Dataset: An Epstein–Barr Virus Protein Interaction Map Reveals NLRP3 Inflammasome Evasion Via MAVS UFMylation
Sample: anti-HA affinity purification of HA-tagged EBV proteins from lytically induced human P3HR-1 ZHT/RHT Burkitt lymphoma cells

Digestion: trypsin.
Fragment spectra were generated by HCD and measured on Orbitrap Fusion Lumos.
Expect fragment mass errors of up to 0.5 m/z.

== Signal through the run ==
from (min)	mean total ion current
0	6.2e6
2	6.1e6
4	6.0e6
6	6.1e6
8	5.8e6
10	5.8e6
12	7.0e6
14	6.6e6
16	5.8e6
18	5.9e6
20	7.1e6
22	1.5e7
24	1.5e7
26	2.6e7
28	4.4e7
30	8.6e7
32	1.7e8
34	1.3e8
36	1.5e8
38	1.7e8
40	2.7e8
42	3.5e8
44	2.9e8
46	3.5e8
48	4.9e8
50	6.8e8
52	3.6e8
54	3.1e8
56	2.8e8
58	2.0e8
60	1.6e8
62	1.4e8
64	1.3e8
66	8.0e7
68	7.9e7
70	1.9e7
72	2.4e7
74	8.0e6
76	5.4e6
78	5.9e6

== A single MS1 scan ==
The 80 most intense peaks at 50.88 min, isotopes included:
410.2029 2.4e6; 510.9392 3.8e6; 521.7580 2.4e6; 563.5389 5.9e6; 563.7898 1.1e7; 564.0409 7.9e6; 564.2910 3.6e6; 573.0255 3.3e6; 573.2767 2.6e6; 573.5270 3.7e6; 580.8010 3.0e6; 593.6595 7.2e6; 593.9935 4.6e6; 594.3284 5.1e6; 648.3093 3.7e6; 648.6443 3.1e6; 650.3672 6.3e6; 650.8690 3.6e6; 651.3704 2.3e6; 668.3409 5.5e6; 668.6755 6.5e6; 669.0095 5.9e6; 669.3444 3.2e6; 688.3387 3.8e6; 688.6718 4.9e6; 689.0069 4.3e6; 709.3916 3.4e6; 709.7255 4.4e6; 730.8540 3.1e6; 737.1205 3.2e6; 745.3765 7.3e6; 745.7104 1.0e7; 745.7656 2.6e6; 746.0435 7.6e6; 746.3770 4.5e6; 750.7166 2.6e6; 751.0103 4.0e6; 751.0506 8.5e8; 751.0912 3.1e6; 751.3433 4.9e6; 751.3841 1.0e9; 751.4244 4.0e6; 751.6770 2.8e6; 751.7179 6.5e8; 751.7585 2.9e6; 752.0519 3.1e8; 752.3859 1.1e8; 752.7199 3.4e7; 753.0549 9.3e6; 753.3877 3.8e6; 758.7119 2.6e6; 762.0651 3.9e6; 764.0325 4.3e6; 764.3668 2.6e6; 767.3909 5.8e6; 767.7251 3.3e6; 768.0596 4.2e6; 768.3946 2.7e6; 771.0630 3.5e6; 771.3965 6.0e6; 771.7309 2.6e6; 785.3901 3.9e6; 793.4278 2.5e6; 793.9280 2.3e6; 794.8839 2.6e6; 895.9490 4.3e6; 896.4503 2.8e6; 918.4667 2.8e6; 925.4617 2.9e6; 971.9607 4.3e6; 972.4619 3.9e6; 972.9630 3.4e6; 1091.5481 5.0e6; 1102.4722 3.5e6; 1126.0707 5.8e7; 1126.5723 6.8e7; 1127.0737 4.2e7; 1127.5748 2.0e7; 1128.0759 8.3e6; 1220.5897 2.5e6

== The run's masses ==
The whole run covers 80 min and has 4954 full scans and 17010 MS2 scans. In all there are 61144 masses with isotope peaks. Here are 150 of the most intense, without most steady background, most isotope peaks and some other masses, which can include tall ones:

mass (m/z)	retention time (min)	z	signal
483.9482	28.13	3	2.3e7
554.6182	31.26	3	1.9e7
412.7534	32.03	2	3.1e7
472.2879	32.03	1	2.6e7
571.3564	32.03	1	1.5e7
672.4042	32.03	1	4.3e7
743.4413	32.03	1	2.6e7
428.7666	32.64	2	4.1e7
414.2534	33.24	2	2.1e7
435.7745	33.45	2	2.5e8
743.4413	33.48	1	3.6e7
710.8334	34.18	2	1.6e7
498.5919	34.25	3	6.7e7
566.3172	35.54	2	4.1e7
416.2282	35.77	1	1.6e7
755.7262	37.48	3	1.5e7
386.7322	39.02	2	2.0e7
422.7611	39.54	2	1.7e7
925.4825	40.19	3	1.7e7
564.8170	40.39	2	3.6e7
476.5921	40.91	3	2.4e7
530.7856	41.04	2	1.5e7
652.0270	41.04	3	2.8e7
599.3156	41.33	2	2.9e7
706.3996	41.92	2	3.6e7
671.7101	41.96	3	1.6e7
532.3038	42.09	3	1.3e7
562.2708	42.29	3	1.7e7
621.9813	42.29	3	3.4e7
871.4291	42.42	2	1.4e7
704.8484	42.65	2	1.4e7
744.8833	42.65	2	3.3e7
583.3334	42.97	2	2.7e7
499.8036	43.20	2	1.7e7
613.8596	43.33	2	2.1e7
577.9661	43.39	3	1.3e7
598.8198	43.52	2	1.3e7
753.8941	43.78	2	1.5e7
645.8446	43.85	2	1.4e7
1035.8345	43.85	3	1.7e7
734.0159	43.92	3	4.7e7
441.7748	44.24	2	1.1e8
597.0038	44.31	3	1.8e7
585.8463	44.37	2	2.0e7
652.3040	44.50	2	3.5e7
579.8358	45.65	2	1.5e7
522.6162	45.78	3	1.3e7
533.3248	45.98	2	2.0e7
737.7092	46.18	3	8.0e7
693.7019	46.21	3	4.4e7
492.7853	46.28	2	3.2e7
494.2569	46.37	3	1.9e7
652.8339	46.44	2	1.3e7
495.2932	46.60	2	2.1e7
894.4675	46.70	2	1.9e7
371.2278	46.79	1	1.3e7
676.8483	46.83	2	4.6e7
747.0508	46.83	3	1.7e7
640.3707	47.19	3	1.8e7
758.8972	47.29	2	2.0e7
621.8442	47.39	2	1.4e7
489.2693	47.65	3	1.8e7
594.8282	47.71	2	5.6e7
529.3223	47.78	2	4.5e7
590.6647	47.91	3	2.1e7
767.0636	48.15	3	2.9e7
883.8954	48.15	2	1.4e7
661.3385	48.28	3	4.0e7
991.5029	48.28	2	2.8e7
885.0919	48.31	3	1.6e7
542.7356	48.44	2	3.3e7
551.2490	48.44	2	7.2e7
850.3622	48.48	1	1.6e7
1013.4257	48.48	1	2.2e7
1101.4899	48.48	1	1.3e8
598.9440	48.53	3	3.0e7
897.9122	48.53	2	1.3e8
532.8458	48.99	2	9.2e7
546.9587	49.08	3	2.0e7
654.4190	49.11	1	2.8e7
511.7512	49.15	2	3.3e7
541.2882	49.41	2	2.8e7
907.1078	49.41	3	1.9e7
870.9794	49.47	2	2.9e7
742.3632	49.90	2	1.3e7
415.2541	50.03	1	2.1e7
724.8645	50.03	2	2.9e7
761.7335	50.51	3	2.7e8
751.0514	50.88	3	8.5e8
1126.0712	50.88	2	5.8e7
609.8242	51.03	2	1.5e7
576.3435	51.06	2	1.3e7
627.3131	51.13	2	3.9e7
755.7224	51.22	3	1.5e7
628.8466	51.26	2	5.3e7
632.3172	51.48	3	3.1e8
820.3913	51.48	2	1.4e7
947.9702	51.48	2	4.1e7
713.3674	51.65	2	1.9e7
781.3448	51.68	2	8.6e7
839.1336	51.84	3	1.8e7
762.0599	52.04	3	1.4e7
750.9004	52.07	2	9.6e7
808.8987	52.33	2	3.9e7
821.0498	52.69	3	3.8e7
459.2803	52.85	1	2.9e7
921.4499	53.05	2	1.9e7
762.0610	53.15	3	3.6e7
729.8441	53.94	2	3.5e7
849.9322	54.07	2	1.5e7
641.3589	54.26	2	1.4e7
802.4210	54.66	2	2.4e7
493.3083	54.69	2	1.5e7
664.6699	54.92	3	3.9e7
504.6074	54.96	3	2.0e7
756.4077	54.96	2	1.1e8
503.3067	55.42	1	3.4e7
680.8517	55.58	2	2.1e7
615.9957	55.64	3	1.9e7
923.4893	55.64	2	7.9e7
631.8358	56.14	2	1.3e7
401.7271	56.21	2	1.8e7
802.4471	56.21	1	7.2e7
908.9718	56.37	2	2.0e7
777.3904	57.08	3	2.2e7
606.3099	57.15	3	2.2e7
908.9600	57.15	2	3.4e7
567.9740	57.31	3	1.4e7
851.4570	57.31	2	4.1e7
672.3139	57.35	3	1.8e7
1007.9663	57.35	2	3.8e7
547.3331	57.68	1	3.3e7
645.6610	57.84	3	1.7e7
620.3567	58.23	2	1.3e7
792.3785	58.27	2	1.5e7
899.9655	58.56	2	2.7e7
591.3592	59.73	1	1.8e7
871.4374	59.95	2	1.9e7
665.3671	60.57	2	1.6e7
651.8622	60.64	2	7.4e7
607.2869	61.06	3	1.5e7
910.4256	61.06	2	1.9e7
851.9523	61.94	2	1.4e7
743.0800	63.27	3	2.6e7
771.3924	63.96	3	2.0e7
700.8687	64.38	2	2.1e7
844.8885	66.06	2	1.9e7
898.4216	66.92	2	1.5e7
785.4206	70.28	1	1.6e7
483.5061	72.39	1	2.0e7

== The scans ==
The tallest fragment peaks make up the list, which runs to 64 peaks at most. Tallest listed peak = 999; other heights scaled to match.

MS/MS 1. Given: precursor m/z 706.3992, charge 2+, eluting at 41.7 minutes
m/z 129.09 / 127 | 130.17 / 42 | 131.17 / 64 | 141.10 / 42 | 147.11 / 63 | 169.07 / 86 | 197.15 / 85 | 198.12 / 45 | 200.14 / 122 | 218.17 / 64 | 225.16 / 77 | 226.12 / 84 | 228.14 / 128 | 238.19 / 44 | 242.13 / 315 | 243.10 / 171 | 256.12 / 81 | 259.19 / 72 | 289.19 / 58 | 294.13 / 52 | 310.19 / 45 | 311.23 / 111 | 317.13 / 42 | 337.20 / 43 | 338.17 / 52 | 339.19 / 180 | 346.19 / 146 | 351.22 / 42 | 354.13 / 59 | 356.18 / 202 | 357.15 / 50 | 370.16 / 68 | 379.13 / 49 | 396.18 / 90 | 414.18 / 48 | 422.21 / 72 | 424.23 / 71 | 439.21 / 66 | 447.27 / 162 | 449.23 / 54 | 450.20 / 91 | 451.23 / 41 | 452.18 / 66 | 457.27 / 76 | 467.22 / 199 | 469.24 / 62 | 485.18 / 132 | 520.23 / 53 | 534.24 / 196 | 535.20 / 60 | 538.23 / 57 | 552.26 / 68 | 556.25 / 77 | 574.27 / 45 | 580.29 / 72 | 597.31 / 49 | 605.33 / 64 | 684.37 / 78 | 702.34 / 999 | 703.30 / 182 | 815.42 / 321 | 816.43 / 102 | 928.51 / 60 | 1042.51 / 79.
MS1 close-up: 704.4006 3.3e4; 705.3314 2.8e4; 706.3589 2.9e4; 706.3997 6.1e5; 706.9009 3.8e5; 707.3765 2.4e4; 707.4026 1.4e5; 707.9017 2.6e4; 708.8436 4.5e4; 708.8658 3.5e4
Fragment annotation: 129.09 -> b2 or y1-H2O, 147.11 -> y1, 200.14 -> y2-H2O, 218.17 -> y2, 242.13 -> b3, 289.19 -> y3, 346.19 -> y4, 370.16 -> b4, 447.27 -> y5, 467.22 -> b5-NH3, 534.24 -> y6, 535.20 -> y6 M+1, 580.29 -> b6-NH3, 597.31 -> b6, 605.33 -> y7, 684.37 -> y8-H2O, 702.34 -> y8, 703.30 -> y8 M+1, 815.42 -> y9, 816.43 -> y9 M+1, 928.51 -> y10, 1042.51 -> y11
Assignment: GALQNIIPASTGAAK, 0.99
From: Glyceraldehyde-3-phosphate dehydrogenase (GAPDH, P04406)

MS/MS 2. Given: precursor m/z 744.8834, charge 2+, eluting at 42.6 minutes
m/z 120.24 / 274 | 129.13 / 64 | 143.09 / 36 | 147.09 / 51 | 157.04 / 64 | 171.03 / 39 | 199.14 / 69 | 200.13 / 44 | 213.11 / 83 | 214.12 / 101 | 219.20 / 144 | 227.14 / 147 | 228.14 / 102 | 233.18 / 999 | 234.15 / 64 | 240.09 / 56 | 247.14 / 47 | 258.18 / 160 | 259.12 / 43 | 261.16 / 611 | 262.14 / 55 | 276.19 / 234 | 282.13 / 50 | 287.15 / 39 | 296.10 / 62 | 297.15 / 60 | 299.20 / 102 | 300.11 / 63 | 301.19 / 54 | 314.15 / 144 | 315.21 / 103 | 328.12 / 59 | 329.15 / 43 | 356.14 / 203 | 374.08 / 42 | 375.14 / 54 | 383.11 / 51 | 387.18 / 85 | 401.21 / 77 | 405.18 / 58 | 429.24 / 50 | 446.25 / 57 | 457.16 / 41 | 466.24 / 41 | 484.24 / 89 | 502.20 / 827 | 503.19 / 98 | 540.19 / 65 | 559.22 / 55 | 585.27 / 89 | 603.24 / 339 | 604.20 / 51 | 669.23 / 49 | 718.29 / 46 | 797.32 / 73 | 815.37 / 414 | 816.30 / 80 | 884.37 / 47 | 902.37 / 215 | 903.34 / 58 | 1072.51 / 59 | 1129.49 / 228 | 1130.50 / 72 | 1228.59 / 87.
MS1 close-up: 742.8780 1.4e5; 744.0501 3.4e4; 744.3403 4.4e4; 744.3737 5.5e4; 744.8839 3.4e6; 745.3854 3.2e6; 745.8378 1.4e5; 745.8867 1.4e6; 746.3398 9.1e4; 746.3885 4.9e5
Fragment annotation: 120.24 -> Imm-F, 129.13 -> y1-H2O, 147.09 -> y1, 233.18 -> a2, 258.18 -> y2-H2O, 261.16 -> b2, 276.19 -> y2, 387.18 -> y3-H2O, 405.18 -> y3, 446.25 -> a5, 484.24 -> y4-H2O, 502.20 -> y4, 503.19 -> y4 M+1, 585.27 -> y5-H2O, 603.24 -> y5, 604.20 -> y5 M+1, 718.29 -> y6, 797.32 -> y7-H2O, 815.37 -> y7, 816.30 -> y7 M+1, 884.37 -> y8-H2O, 902.37 -> y8, 903.34 -> y8 M+1, 1072.51 -> y10, 1129.49 -> y11, 1130.50 -> y11 M+1, 1228.59 -> y12
Assignment: IFVGGLSPDTPEEK, 0.99
From: Heterogeneous nuclear ribonucleoprotein D0 (HNRNPD, Q14103)

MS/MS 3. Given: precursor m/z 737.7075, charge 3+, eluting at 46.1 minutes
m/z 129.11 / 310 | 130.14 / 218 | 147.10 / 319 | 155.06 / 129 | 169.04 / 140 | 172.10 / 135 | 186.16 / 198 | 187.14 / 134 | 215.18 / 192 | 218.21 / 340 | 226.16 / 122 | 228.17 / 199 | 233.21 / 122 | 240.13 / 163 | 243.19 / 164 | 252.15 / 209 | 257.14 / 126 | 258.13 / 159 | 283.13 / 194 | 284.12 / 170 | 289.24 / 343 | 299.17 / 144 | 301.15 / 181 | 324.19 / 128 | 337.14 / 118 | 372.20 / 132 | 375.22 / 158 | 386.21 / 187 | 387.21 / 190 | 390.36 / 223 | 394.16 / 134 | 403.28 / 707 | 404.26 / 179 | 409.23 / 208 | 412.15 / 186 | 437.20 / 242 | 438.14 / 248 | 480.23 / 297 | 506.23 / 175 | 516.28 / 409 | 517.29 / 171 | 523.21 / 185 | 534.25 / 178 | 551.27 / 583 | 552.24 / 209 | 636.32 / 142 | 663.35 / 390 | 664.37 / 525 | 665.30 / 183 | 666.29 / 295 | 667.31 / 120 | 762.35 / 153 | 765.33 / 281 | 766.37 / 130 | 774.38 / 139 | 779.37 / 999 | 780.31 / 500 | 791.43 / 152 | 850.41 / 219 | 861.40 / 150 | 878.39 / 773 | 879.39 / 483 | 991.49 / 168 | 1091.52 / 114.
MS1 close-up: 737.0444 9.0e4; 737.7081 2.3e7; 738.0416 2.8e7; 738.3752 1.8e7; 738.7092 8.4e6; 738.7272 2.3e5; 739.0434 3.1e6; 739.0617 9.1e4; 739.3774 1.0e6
Fragment annotation: 129.11 -> y1-H2O, 147.10 -> y1, 218.21 -> y2, 289.24 -> y3, 386.21 -> y4-NH3, 390.36 -> b7 2+, 403.28 -> y4, 404.26 -> y4 M+1, 409.23 -> a4, 437.20 -> b4, 516.28 -> y5, 517.29 -> y5 M+1, 534.25 -> b5-NH3, 551.27 -> b5, 552.24 -> b5 M+1, 636.32 -> a6, 663.35 -> y6, 664.37 -> b6, 665.30 -> b6 M+1, 762.35 -> b7-NH3, 774.38 -> y14 2+ or y7-NH3, 779.37 -> b7, 780.31 -> b7 M+1, 791.43 -> y7, 850.41 -> a8, 861.40 -> b8-NH3, 878.39 -> b8, 879.39 -> b8 M+1, 991.49 -> b9, 1091.52 -> y10
Assignment: LGEHNIDVLEGNEQFINAAK, 0.99
From: Trypsin (P00761, Sus scrofa), a common contaminant

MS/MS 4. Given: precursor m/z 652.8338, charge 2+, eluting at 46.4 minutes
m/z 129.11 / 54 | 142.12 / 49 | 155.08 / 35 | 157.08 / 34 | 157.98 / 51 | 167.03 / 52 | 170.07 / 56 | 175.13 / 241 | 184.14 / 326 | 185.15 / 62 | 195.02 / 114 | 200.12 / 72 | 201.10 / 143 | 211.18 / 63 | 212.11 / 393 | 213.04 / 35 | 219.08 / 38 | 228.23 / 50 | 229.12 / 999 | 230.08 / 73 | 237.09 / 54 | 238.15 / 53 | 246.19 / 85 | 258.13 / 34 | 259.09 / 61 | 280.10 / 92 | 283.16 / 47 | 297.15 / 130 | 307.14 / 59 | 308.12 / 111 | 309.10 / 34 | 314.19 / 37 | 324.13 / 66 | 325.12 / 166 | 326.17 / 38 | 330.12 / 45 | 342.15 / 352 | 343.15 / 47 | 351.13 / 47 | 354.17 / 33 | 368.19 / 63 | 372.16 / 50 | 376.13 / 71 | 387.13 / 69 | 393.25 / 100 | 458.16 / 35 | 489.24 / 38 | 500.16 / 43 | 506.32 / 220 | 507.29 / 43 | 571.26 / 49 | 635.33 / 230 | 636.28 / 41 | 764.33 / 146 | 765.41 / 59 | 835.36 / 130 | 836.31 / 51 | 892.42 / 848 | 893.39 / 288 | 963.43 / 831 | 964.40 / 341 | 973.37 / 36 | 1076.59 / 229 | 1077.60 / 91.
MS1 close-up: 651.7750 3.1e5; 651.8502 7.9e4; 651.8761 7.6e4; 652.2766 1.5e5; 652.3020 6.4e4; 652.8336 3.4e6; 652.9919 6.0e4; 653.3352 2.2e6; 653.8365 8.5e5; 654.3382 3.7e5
Fragment annotation: 157.08 -> y1-H2O, 175.13 -> y1, 201.10 -> a2, 211.18 -> b2-H2O, 212.11 -> b2-NH3, 228.23 -> y2-H2O, 229.12 -> b2, 246.19 -> y2, 314.19 -> a3, 324.13 -> b3-H2O, 325.12 -> b3-NH3, 342.15 -> b3, 376.13 -> y3-NH3, 393.25 -> y3, 489.24 -> y4-NH3, 506.32 -> y4, 507.29 -> y4 M+1, 635.33 -> y5, 636.28 -> y5 M+1, 764.33 -> y6, 765.41 -> y6 M+1, 835.36 -> y7, 836.31 -> y7 M+1, 892.42 -> y8, 893.39 -> y8 M+1, 963.43 -> y9, 964.40 -> y9 M+1, 1076.59 -> y10, 1077.60 -> y10 M+1
Assignment: NNLAGAEELFAR, 0.99
From: Clathrin heavy chain 1 (CLTC, Q00610)

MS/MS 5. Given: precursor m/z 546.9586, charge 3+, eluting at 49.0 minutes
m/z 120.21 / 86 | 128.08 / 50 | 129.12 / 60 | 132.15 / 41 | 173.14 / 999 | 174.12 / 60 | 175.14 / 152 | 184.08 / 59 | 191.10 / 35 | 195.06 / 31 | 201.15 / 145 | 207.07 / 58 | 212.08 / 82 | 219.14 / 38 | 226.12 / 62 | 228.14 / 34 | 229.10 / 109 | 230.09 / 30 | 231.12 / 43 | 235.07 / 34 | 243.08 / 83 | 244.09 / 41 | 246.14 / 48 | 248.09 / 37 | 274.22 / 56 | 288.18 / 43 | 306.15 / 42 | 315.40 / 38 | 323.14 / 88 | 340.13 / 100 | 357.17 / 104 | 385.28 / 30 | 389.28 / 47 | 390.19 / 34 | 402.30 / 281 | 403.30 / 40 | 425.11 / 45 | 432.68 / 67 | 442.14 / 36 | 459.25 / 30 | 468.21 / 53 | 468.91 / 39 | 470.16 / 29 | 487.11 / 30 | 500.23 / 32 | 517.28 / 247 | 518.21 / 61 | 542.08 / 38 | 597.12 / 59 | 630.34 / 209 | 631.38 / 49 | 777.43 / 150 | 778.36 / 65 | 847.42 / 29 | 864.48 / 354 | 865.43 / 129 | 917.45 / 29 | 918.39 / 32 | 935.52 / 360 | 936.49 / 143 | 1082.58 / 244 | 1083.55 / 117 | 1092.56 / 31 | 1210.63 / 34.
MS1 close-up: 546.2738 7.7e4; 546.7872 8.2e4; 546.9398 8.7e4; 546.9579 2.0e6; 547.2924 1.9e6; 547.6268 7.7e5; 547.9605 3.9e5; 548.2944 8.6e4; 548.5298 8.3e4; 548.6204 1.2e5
Fragment annotation: 120.21 -> Imm-F, 173.14 -> a2, 175.14 -> y1, 201.15 -> b2, 274.22 -> y2, 385.28 -> y3-NH3, 389.28 -> y6 2+, 402.30 -> y3, 403.30 -> y3 M+1, 432.68 -> y7 2+, 459.25 -> y8-H2O 2+, 468.21 -> y8 2+, 500.23 -> y4-NH3, 517.28 -> y4, 518.21 -> y4 M+1, 630.34 -> y5, 631.38 -> y5 M+1, 777.43 -> y6, 778.36 -> y6 M+1, 847.42 -> y7-NH3, 864.48 -> y7, 865.43 -> y7 M+1, 935.52 -> y8, 936.49 -> y8 M+1, 1082.58 -> y9, 1083.55 -> y9 M+1, 1210.63 -> y10
Assignment: SLNNQFASFIDKVR, 0.99
From: Keratin, type II cytoskeletal 1 (KRT1, P04264) (or a close relative), a common contaminant

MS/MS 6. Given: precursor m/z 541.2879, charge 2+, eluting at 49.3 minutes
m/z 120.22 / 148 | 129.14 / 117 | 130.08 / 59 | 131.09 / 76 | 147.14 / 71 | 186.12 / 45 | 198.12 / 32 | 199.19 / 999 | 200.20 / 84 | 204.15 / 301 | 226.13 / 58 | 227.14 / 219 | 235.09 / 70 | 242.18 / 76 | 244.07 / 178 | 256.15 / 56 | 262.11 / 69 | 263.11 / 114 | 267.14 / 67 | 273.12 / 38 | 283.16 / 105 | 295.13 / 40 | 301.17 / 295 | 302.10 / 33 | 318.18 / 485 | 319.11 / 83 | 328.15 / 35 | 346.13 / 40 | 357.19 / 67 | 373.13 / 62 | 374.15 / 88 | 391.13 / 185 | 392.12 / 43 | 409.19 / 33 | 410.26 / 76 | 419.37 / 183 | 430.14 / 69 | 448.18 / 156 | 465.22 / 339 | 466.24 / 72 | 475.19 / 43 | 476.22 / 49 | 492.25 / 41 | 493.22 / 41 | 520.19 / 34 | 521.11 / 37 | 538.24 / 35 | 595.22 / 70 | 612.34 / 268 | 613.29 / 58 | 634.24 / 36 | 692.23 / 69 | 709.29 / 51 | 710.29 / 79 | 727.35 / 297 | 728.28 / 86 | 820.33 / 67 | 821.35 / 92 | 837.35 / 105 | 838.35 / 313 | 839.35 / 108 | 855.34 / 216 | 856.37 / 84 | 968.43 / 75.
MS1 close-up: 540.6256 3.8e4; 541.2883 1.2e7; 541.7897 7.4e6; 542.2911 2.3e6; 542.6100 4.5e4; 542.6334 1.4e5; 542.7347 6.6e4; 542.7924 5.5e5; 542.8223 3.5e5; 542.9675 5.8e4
Fragment annotation: 120.22 -> Imm-F, 129.14 -> y1-H2O, 147.14 -> y1, 186.12 -> y2-H2O, 199.19 -> a2, 204.15 -> y2, 227.14 -> b2, 301.17 -> y3-NH3, 318.18 -> y3, 419.37 -> y7-H2O 2+, 448.18 -> y4-NH3, 465.22 -> y4, 466.24 -> y4 M+1, 595.22 -> y5-NH3, 612.34 -> y5, 613.29 -> y5 M+1, 709.29 -> y6-H2O, 710.29 -> y6-NH3, 727.35 -> y6, 728.28 -> y6 M+1, 837.35 -> y7-H2O, 838.35 -> y7-NH3, 839.35 -> y7-NH3 M+1, 855.34 -> y7, 856.37 -> y7 M+1, 968.43 -> y8
Assignment: LLQDFFNGK, 0.99
From: Heat shock cognate 71 kDa protein (HSPA8, P11142) (or a close relative)

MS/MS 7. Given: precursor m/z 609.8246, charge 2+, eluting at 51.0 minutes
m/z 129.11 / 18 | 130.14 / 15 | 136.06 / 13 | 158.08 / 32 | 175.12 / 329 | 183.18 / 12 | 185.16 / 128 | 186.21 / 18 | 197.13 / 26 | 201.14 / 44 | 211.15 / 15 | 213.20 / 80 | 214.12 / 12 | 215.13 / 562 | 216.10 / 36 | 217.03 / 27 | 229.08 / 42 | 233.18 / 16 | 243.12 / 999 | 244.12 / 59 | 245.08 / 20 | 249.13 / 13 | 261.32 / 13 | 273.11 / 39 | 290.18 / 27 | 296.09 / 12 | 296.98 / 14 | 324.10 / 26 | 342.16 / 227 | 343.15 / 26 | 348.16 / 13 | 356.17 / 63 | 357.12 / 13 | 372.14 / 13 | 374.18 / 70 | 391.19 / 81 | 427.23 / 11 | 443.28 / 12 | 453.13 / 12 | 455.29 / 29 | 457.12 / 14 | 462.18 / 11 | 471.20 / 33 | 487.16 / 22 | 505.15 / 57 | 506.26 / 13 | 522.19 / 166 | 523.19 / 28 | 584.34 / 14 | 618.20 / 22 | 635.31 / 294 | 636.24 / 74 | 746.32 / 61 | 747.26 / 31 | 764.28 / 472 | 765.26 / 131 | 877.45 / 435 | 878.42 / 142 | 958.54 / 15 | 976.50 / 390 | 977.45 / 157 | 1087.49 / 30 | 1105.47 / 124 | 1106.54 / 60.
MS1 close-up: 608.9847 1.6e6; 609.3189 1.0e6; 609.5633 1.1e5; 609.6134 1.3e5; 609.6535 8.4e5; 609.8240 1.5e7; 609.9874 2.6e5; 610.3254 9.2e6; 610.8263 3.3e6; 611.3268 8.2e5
Fragment annotation: 158.08 -> y1-NH3, 175.12 -> y1, 215.13 -> a2, 243.12 -> b2, 273.11 -> y2-NH3, 290.18 -> y2, 324.10 -> b3-H2O, 342.16 -> b3, 374.18 -> y3-NH3, 391.19 -> y3, 455.29 -> b4, 505.15 -> y4-NH3, 506.26 -> y4-NH3 M+1, 522.19 -> y4, 523.19 -> y4 M+1, 584.34 -> b5, 618.20 -> y5-NH3, 635.31 -> y5, 636.24 -> y5 M+1, 746.32 -> y6-H2O, 764.28 -> y6, 765.26 -> y6 M+1, 877.45 -> y7, 878.42 -> y7 M+1, 976.50 -> y8, 977.45 -> y8 M+1, 1087.49 -> y9-H2O, 1105.47 -> y9, 1106.54 -> y9 M+1
Assignment: IEVIEIMTDR, 0.99
From: Heterogeneous nuclear ribonucleoprotein A1 (HNRNPA1, P09651) (or a close relative)

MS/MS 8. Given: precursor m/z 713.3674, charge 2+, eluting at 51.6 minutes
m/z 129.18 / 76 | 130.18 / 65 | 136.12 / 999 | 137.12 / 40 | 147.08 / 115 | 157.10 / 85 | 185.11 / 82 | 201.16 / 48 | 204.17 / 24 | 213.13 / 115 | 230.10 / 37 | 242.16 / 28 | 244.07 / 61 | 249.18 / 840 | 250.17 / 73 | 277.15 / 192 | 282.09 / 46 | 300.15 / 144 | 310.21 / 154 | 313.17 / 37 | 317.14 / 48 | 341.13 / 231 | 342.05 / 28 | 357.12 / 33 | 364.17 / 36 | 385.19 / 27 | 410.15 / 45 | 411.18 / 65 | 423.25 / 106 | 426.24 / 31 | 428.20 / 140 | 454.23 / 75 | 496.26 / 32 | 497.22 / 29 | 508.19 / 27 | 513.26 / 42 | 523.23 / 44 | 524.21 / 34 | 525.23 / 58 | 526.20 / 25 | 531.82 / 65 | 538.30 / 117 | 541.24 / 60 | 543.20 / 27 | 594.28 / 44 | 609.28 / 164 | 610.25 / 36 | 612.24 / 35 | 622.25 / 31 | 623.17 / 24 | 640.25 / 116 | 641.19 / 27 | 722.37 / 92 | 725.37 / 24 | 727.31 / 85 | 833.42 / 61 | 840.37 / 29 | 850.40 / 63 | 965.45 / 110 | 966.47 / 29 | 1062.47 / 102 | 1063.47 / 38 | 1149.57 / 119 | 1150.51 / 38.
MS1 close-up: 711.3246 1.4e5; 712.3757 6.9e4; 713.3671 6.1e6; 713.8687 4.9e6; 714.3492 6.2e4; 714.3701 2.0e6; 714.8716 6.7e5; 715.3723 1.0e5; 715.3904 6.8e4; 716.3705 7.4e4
Fragment annotation: 147.08 -> y1, 249.18 -> a2, 277.15 -> b2, 310.21 -> y2, 364.17 -> b3, 423.25 -> y3, 531.82 -> y9 2+, 538.30 -> y4, 609.28 -> y5, 610.25 -> y5 M+1, 722.37 -> y6, 833.42 -> y7-NH3, 850.40 -> y7, 965.45 -> y8, 966.47 -> y8 M+1, 1062.47 -> y9, 1063.47 -> y9 M+1, 1149.57 -> y10, 1150.51 -> y10 M+1
Assignment: YISPDQLADLYK, 0.99
From: Alpha-enolase (ENO1, P06733)

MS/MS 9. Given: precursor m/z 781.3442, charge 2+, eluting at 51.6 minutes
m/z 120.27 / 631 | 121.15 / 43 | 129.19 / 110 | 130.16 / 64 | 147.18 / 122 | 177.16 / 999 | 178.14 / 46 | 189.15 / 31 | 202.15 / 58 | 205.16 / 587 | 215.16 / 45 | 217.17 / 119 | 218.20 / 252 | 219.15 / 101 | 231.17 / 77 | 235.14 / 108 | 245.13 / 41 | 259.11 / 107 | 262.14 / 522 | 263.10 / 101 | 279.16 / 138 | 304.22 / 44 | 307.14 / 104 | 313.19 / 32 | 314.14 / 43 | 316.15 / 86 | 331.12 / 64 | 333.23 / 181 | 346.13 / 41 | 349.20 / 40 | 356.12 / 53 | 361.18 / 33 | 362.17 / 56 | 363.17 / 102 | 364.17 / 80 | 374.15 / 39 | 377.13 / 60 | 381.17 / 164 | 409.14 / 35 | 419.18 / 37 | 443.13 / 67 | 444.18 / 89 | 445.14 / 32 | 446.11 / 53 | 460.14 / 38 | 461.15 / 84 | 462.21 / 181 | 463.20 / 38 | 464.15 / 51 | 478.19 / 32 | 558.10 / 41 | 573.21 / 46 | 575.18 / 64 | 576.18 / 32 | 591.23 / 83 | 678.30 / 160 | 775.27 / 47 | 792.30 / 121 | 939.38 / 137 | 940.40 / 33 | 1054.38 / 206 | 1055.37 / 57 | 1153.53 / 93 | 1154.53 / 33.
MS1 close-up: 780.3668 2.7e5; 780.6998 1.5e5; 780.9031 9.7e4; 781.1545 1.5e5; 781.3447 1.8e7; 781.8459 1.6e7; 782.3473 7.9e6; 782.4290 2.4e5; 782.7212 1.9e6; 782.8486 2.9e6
Fragment annotation: 120.27 -> Imm-F, 129.19 -> y1-H2O, 147.18 -> y1, 177.16 -> a2, 205.16 -> b2, 218.20 -> y2, 245.13 -> b3-NH3, 262.14 -> b3, 316.15 -> y3-NH3, 333.23 -> y3, 381.17 -> a4, 409.14 -> b4, 444.18 -> y4-H2O, 462.21 -> y4, 463.20 -> y4 M+1, 573.21 -> y5-H2O, 591.23 -> y5, 678.30 -> y6, 775.27 -> y7-NH3, 792.30 -> y7, 939.38 -> y8, 940.40 -> y8 M+1, 1054.38 -> y9, 1055.37 -> y9 M+1, 1153.53 -> y10, 1154.53 -> y10 M+1
Assignment: GFGFVDFNSEEDAK, 0.99
From: Nucleolin (NCL, P19338)

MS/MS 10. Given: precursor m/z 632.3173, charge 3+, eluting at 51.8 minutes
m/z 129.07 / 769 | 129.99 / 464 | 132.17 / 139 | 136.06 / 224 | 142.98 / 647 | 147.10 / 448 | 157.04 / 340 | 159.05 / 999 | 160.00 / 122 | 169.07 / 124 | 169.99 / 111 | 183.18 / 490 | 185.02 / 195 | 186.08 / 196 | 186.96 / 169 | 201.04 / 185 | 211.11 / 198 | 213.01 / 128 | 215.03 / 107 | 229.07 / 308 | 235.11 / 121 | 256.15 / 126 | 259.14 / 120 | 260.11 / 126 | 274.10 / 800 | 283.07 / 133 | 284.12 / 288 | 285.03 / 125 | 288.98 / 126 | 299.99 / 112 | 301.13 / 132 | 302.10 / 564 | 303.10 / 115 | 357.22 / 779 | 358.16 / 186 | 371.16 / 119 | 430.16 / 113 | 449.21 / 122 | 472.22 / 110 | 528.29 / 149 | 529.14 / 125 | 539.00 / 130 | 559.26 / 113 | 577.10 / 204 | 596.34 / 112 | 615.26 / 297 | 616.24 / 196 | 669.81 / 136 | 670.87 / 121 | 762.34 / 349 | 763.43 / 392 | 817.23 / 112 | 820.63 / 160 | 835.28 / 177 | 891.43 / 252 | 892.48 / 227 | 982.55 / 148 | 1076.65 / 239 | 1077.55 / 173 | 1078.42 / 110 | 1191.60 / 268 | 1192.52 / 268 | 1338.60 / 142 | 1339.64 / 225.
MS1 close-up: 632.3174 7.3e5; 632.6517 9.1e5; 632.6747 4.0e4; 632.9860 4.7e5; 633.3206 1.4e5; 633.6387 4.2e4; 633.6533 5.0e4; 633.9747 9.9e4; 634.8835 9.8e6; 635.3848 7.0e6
Fragment annotation: 129.07 -> y1-H2O, 142.98 -> b2, 147.10 -> y1, 159.05 -> Imm-W, 256.15 -> b3, 260.11 -> y2, 357.22 -> y3, 358.16 -> y3 M+1, 371.16 -> b4, 528.29 -> y5, 539.00 -> y10 2+, 596.34 -> y11 2+, 615.26 -> y6, 669.81 -> y12 2+, 762.34 -> y7, 820.63 -> y14 2+, 891.43 -> y8, 1076.65 -> y10, 1077.55 -> y10 M+1, 1191.60 -> y11, 1338.60 -> y12
Assignment: AAIDWFDGKEFSGNPIK, 0.99
From: RNA-binding protein FUS (FUS, P35637)

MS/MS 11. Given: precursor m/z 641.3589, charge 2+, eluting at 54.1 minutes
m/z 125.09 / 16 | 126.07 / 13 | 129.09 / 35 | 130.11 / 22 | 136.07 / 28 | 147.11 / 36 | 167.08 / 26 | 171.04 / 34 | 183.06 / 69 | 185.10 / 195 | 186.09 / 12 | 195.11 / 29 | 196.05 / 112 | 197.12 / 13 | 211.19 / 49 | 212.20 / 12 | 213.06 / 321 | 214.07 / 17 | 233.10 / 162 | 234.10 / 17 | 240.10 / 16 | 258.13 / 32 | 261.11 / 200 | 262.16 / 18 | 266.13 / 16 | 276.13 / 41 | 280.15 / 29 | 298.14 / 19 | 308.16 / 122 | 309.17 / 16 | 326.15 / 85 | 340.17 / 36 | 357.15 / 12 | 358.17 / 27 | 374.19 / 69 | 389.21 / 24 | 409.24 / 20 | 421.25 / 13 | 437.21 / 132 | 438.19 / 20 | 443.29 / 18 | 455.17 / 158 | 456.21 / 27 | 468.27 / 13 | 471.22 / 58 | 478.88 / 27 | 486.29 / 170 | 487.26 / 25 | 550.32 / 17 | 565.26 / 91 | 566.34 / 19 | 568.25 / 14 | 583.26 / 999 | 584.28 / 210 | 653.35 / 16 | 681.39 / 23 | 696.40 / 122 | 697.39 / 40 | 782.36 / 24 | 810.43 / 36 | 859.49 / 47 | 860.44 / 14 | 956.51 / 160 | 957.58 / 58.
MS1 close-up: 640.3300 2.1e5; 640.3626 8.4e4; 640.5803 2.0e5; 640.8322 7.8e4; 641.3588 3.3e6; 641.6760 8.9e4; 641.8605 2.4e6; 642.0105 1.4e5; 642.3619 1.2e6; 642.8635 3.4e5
Fragment annotation: 129.09 -> y1-H2O, 136.07 -> Imm-Y, 147.11 -> y1, 185.10 -> a2, 195.11 -> b2-H2O, 196.05 -> b2-NH3, 213.06 -> b2, 258.13 -> y2-H2O, 276.13 -> y2, 308.16 -> b3-H2O, 326.15 -> b3, 389.21 -> y3, 478.88 -> y8 2+, 486.29 -> y4, 487.26 -> y4 M+1, 565.26 -> y5-H2O, 583.26 -> y5, 584.28 -> y5 M+1, 681.39 -> b6-H2O, 696.40 -> y6, 697.39 -> y6 M+1, 859.49 -> y7, 860.44 -> y7 M+1, 956.51 -> y8, 957.58 -> y8 M+1
Assignment: DPIPYLPPLEK, 0.99
From: U1 small nuclear ribonucleoprotein 70 kDa (SNRNP70, P08621)

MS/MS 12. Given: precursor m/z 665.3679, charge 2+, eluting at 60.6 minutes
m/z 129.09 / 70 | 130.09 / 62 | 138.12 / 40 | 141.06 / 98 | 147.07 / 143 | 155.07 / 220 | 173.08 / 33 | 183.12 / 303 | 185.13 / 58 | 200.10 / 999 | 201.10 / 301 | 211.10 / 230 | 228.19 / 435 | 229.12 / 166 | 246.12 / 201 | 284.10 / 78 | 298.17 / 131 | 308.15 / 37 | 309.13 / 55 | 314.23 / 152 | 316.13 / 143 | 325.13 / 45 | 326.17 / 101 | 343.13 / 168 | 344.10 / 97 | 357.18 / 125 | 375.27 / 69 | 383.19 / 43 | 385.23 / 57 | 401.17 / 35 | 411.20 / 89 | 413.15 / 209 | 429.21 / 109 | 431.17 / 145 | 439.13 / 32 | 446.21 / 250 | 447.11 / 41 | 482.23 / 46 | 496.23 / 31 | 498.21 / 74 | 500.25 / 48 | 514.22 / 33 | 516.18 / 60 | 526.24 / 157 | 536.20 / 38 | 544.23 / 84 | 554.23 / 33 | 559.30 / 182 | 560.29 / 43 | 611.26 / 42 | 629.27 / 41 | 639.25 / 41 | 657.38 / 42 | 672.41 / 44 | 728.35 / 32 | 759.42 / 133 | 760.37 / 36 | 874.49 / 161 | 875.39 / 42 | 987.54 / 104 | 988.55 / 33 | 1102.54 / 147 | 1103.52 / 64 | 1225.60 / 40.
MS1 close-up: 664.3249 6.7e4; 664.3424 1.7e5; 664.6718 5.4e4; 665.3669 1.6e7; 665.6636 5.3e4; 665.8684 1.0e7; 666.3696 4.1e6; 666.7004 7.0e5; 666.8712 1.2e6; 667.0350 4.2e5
Fragment annotation: 129.09 -> y1-H2O, 147.07 -> y1, 200.10 -> a2, 211.10 -> b2-NH3, 228.19 -> b2, 246.12 -> y2, 325.13 -> b3-H2O, 326.17 -> b3-NH3, 343.13 -> b3, 357.18 -> y3-H2O, 375.27 -> y3, 429.21 -> y4-NH3, 439.13 -> b4-NH3, 446.21 -> y4, 447.11 -> y4 M+1, 554.23 -> b5-NH3, 559.30 -> y5, 560.29 -> y5 M+1, 672.41 -> y6, 759.42 -> y7, 760.37 -> y7 M+1, 874.49 -> y8, 875.39 -> y8 M+1, 987.54 -> y9, 988.55 -> y9 M+1, 1102.54 -> y10, 1103.52 -> y10 M+1
Assignment: NLDLDSIIAEVK, 0.99
From: Keratin, type II cytoskeletal 2 epidermal (KRT2, P35908) (or a close relative), a common contaminant

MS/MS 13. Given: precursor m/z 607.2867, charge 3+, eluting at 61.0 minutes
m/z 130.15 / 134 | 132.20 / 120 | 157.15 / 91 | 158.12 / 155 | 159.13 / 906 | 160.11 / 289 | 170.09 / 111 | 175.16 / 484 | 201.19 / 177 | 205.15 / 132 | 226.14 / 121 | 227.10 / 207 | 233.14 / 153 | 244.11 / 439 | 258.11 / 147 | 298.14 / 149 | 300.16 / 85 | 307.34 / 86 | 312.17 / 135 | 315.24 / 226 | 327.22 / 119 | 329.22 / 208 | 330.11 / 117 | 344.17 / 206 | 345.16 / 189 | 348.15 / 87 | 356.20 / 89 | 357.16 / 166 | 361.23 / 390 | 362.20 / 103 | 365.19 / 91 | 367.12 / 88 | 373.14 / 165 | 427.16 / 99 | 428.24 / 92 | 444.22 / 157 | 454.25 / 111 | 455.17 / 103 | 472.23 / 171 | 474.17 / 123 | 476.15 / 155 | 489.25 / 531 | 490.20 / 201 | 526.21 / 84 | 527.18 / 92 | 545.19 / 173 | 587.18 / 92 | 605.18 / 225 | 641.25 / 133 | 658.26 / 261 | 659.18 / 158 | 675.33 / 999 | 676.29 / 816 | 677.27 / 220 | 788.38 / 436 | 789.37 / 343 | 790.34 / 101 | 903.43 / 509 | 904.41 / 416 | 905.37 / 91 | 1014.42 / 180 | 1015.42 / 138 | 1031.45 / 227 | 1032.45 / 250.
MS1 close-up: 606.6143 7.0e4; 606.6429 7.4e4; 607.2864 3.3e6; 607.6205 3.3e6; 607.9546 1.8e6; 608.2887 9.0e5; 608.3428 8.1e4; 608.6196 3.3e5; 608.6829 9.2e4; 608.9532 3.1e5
Fragment annotation: 157.15 -> y1-H2O, 158.12 -> y1-NH3, 159.13 -> Imm-W, 175.16 -> y1, 205.15 -> a2, 233.14 -> b2, 344.17 -> y2-NH3, 348.15 -> b3, 361.23 -> y2, 362.20 -> y2 M+1, 472.23 -> y3-NH3, 476.15 -> b4, 489.25 -> y3, 490.20 -> y3 M+1, 587.18 -> b5-H2O, 605.18 -> b5, 658.26 -> b6-H2O or y4-NH3, 675.33 -> y4, 788.38 -> y5, 903.43 -> y6, 1031.45 -> y7, 1032.45 -> b9
Assignment: MTDQEAIQDLWQWR, 0.99
From: Nucleophosmin (NPM1, P06748)

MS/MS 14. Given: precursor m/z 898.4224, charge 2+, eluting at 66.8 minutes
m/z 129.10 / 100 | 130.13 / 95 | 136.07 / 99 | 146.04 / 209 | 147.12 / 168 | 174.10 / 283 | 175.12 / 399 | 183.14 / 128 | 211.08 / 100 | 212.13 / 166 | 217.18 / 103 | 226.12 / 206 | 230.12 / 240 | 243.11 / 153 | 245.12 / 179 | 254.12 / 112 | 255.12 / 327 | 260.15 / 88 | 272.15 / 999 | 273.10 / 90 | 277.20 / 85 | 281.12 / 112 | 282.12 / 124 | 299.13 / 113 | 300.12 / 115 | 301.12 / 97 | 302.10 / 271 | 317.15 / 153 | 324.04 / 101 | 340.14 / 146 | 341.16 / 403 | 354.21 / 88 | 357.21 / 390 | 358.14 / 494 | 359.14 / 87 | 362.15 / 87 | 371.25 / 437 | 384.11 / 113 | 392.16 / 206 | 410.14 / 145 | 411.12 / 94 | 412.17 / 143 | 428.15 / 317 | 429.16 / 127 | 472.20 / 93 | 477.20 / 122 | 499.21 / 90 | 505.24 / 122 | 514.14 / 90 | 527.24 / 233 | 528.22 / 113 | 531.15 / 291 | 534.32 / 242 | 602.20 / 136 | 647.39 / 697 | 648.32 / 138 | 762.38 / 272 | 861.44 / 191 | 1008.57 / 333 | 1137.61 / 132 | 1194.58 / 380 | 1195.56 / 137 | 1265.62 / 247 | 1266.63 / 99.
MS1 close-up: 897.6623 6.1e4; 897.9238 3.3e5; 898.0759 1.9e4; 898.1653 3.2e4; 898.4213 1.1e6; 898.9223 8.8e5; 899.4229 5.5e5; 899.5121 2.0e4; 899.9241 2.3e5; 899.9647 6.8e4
Fragment annotation: 136.07 -> Imm-Y, 146.04 -> a1, 174.10 -> b1, 175.12 -> y1, 254.12 -> y2-H2O, 255.12 -> y2-NH3, 272.15 -> y2, 302.10 -> b2, 354.21 -> y3-NH3, 371.25 -> y3, 514.14 -> b4-NH3, 531.15 -> b4, 534.32 -> y4, 602.20 -> b5, 647.39 -> y5, 648.32 -> y5 M+1, 762.38 -> y6, 861.44 -> y7, 1008.57 -> y8, 1137.61 -> y9, 1194.58 -> y10, 1195.56 -> y10 M+1, 1265.62 -> y11, 1266.63 -> y11 M+1
Assignment: (ac)-MQNDAGEFVDLYVPR, 0.99
From: Small ribosomal subunit protein eS21 (RPS21, P63220)

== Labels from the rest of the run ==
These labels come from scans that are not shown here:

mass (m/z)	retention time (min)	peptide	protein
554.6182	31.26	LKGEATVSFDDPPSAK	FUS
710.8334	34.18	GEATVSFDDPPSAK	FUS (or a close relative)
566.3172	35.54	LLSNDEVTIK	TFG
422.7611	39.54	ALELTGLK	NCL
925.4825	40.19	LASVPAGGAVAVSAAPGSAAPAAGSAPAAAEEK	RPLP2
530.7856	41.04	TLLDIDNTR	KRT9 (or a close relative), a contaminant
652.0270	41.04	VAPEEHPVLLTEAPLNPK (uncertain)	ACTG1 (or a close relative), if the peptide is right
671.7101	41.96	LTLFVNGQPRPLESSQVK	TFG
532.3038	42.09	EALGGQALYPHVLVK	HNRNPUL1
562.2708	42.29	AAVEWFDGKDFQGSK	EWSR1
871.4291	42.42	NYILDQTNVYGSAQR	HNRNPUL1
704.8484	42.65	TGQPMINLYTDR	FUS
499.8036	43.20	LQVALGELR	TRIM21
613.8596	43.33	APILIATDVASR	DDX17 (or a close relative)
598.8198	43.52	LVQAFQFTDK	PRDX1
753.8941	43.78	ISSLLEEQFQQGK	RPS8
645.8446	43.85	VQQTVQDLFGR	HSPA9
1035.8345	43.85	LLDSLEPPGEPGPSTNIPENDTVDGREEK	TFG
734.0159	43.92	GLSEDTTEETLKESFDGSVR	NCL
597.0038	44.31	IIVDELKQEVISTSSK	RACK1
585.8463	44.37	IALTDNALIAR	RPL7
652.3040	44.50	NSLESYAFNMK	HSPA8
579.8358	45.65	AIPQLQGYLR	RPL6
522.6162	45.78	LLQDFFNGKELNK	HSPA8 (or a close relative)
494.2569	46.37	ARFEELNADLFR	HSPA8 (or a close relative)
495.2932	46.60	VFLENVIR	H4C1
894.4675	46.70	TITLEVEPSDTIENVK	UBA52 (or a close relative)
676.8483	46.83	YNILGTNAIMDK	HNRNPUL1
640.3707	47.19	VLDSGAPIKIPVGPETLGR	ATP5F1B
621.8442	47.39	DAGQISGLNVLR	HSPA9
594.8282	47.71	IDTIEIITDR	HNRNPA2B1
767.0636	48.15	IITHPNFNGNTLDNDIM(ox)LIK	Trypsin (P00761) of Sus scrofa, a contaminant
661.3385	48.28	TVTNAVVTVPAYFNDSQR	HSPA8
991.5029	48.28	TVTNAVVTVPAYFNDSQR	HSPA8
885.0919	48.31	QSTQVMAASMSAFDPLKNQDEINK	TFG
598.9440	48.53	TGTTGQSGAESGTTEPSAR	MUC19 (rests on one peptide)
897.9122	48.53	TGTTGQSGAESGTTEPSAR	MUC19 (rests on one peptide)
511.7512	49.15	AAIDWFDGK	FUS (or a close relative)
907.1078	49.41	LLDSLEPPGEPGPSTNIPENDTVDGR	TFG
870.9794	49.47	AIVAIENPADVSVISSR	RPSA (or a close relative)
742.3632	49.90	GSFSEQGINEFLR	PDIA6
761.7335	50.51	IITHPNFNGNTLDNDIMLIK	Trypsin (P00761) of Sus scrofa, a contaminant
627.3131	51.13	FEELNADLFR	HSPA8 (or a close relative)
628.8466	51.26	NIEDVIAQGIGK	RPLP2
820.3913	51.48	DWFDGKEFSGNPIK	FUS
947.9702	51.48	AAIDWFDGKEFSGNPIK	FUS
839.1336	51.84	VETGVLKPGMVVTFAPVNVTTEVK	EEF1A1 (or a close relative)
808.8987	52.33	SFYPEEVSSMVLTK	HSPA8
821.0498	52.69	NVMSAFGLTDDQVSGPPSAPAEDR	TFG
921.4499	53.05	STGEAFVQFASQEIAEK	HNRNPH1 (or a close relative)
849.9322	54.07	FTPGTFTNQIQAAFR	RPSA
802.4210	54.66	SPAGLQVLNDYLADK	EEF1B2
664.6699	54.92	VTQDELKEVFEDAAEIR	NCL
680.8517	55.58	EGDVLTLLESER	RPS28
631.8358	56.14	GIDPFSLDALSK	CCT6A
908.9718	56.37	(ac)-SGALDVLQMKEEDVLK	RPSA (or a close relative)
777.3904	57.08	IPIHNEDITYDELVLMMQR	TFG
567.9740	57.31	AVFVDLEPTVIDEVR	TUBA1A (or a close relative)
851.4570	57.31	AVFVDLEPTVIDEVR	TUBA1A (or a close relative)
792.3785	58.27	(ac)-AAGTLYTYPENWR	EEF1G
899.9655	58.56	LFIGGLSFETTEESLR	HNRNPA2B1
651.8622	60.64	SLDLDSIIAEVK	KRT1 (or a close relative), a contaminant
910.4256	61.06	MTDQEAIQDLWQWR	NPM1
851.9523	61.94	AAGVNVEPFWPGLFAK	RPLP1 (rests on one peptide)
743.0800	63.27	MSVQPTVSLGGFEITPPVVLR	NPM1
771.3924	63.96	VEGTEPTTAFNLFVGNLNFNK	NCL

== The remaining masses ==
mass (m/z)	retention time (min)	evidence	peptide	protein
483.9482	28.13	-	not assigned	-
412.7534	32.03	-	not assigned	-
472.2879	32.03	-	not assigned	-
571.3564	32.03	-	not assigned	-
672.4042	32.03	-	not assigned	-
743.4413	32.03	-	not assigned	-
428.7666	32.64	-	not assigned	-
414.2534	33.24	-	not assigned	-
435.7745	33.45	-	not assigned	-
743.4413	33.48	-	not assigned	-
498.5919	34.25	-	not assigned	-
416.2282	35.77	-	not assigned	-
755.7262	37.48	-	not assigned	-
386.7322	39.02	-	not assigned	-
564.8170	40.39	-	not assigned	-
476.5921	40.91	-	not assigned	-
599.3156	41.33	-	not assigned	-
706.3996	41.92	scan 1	GALQNIIPASTGAAK	GAPDH
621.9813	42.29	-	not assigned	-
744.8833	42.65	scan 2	IFVGGLSPDTPEEK	HNRNPD
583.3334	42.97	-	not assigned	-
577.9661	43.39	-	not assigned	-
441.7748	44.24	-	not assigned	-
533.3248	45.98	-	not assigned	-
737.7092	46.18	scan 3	LGEHNIDVLEGNEQFINAAK	Trypsin (P00761) of Sus scrofa, a contaminant
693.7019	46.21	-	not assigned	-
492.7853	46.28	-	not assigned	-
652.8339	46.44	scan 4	NNLAGAEELFAR	CLTC
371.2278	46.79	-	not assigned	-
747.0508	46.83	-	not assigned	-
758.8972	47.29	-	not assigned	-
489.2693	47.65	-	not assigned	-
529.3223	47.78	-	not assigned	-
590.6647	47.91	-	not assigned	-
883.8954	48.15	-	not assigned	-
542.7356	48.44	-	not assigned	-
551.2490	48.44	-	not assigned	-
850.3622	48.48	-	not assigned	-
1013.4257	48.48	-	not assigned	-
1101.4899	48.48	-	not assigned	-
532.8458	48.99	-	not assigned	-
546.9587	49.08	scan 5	SLNNQFASFIDKVR	KRT1 (or a close relative), a contaminant
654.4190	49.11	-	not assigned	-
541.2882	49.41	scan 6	LLQDFFNGK	HSPA8 (or a close relative)
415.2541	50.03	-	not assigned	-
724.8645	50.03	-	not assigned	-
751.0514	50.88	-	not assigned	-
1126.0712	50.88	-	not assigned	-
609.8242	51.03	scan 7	IEVIEIMTDR	HNRNPA1 (or a close relative)
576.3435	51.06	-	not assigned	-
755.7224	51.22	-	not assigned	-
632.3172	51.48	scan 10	AAIDWFDGKEFSGNPIK	FUS
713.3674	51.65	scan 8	YISPDQLADLYK	ENO1
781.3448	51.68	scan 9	GFGFVDFNSEEDAK	NCL
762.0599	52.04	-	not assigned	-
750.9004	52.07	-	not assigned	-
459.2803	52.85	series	likely an ethoxylated polymer, one of a series 44.026 Da apart in neutral mass	-
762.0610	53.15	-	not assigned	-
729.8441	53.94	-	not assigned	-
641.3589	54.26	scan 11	DPIPYLPPLEK	SNRNP70
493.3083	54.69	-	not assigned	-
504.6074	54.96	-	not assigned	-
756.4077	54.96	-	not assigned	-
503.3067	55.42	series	likely an ethoxylated polymer, one of a series 44.026 Da apart in neutral mass	-
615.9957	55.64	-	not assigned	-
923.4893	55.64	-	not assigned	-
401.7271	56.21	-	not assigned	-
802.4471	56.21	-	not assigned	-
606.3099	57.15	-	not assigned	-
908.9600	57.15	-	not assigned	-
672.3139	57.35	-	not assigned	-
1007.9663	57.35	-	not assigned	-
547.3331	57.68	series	likely an ethoxylated polymer, one of a series 44.026 Da apart in neutral mass	-
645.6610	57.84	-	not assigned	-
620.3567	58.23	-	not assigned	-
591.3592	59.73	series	likely an ethoxylated polymer, one of a series 44.026 Da apart in neutral mass	-
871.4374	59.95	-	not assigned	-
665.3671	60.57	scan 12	NLDLDSIIAEVK	KRT2 (or a close relative), a contaminant
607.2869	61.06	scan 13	MTDQEAIQDLWQWR	NPM1
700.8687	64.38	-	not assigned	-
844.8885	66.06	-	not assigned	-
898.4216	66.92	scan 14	(ac)-MQNDAGEFVDLYVPR	RPS21
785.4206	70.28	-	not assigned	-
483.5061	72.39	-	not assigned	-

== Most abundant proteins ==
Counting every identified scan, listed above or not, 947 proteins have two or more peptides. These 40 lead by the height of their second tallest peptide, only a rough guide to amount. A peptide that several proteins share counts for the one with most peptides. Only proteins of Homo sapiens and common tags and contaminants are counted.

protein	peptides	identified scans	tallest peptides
Trypsin (P00761, Sus scrofa), a common contaminant	6	29	3.4e8 2.7e8 8.0e7
Heat shock cognate 71 kDa protein (HSPA8, P11142)	41	103	9.3e7 8.9e7 4.0e7
Heat shock protein HSP 90-alpha (HSP90AA1, P07900)	32	55	7.0e7 6.6e7 1.1e7
Heterogeneous nuclear ribonucleoproteins A2/B1 (HNRNPA2B1, P22626)	25	57	6.4e7 5.6e7 5.3e7
Nucleolin (NCL, P19338)	47	75	8.6e7 4.7e7 3.9e7
Protein TFG (TFG, Q92734)	24	87	4.1e7 3.8e7 2.2e7
RNA-binding protein FUS (FUS, P35637)	21	59	3.1e8 3.3e7 1.9e7
Heterogeneous nuclear ribonucleoprotein D0 (HNRNPD, Q14103)	12	20	3.3e7 2.4e7 8.5e6
Glyceraldehyde-3-phosphate dehydrogenase (GAPDH, P04406)	21	34	3.6e7 2.3e7 1.2e7
Keratin, type II cytoskeletal 1 (KRT1, P04264), a common contaminant	38	68	7.4e7 2.0e7 1.5e7
Large ribosomal subunit protein P2 (RPLP2, P05387)	18	31	5.3e7 2.0e7 1.7e7
Small ribosomal subunit protein uS2 (RPSA, P08865)	14	25	2.9e7 2.0e7 1.8e7
Nucleophosmin (NPM1, P06748)	14	36	2.6e7 1.9e7 1.5e7
Actin, cytoplasmic 2 (ACTG1, P63261) (or a close relative)	17	31	2.8e7 1.9e7 5.9e6
Histone H2B type 1-D (H2BC5, P58876) (or a close relative)	5	14	3.9e7 1.7e7 1.8e6
Tubulin alpha-1A chain (TUBA1A, Q71U36) (or a close relative)	14	26	4.1e7 1.6e7 6.5e6
Heterogeneous nuclear ribonucleoprotein U-like protein 1 (HNRNPUL1, Q9BUJ2)	24	67	4.6e7 1.4e7 1.3e7
Stress-70 protein, mitochondrial (HSPA9, P38646)	28	48	1.4e7 1.4e7 1.2e7
Tubulin beta chain (TUBB, P07437)	23	47	2.6e7 1.4e7 1.0e7
Peroxiredoxin-1 (PRDX1, Q06830)	14	22	1.9e7 1.3e7 6.8e6
ATP synthase F(1) complex subunit beta, mitochondrial (ATP5F1B, P06576)	30	63	1.8e7 1.1e7 1.0e7
Alpha-enolase (ENO1, P06733)	18	31	1.9e7 1.1e7 7.8e6
Elongation factor 1-alpha 1 (EEF1A1, P68104) (or a close relative)	13	22	1.8e7 1.1e7 7.4e6
Heterogeneous nuclear ribonucleoprotein H (HNRNPH1, P31943)	12	22	1.9e7 1.1e7 4.9e6
Small ribosomal subunit protein RACK1 (RACK1, P63244)	12	16	1.8e7 1.1e7 4.8e6
Clathrin heavy chain 1 (CLTC, Q00610)	48	67	1.3e7 1.0e7 8.0e6
Histone H4 (H4C1, P62805)	11	20	2.1e7 1.0e7 9.9e6
Heterogeneous nuclear ribonucleoprotein A1 (HNRNPA1, P09651)	10	17	1.5e7 1.0e7 9.3e6
Histone H2A type 1-A (H2AC1, Q96QV6) (or a close relative)	6	8	1.1e7 9.9e6 1.2e6
Large ribosomal subunit protein uL10 (RPLP0, P05388)	13	22	1.3e7 9.7e6 9.6e6
T-complex protein 1 subunit theta (CCT8, P50990)	22	26	1.0e7 9.4e6 5.7e6
Complement component 1 Q subcomponent-binding protein, mitochondrial (C1QBP, Q07021)	9	14	1.3e7 9.4e6 3.9e6
Transitional endoplasmic reticulum ATPase (VCP, P55072)	34	55	1.0e7 9.2e6 7.1e6
Large ribosomal subunit protein eL18 (RPL18, Q07020)	6	9	2.9e7 9.1e6 3.8e6
Small ribosomal subunit protein uS9 (RPS16, P62249)	8	11	1.2e7 8.9e6 2.7e6
Keratin, type I cytoskeletal 10 (KRT10, P13645), a common contaminant	26	45	9.0e6 8.8e6 4.6e6
E3 ubiquitin-protein ligase TRIM21 (TRIM21, P19474)	15	29	1.7e7 8.8e6 6.8e6
Heterogeneous nuclear ribonucleoprotein A/B (HNRNPAB, Q99729)	12	16	9.5e6 8.8e6 3.3e6
Elongation factor 1-gamma (EEF1G, P26641)	16	22	1.5e7 8.6e6 7.1e6
Small nuclear ribonucleoprotein Sm D3 (SNRPD3, P62318)	3	4	1.2e7 8.6e6 8.0e5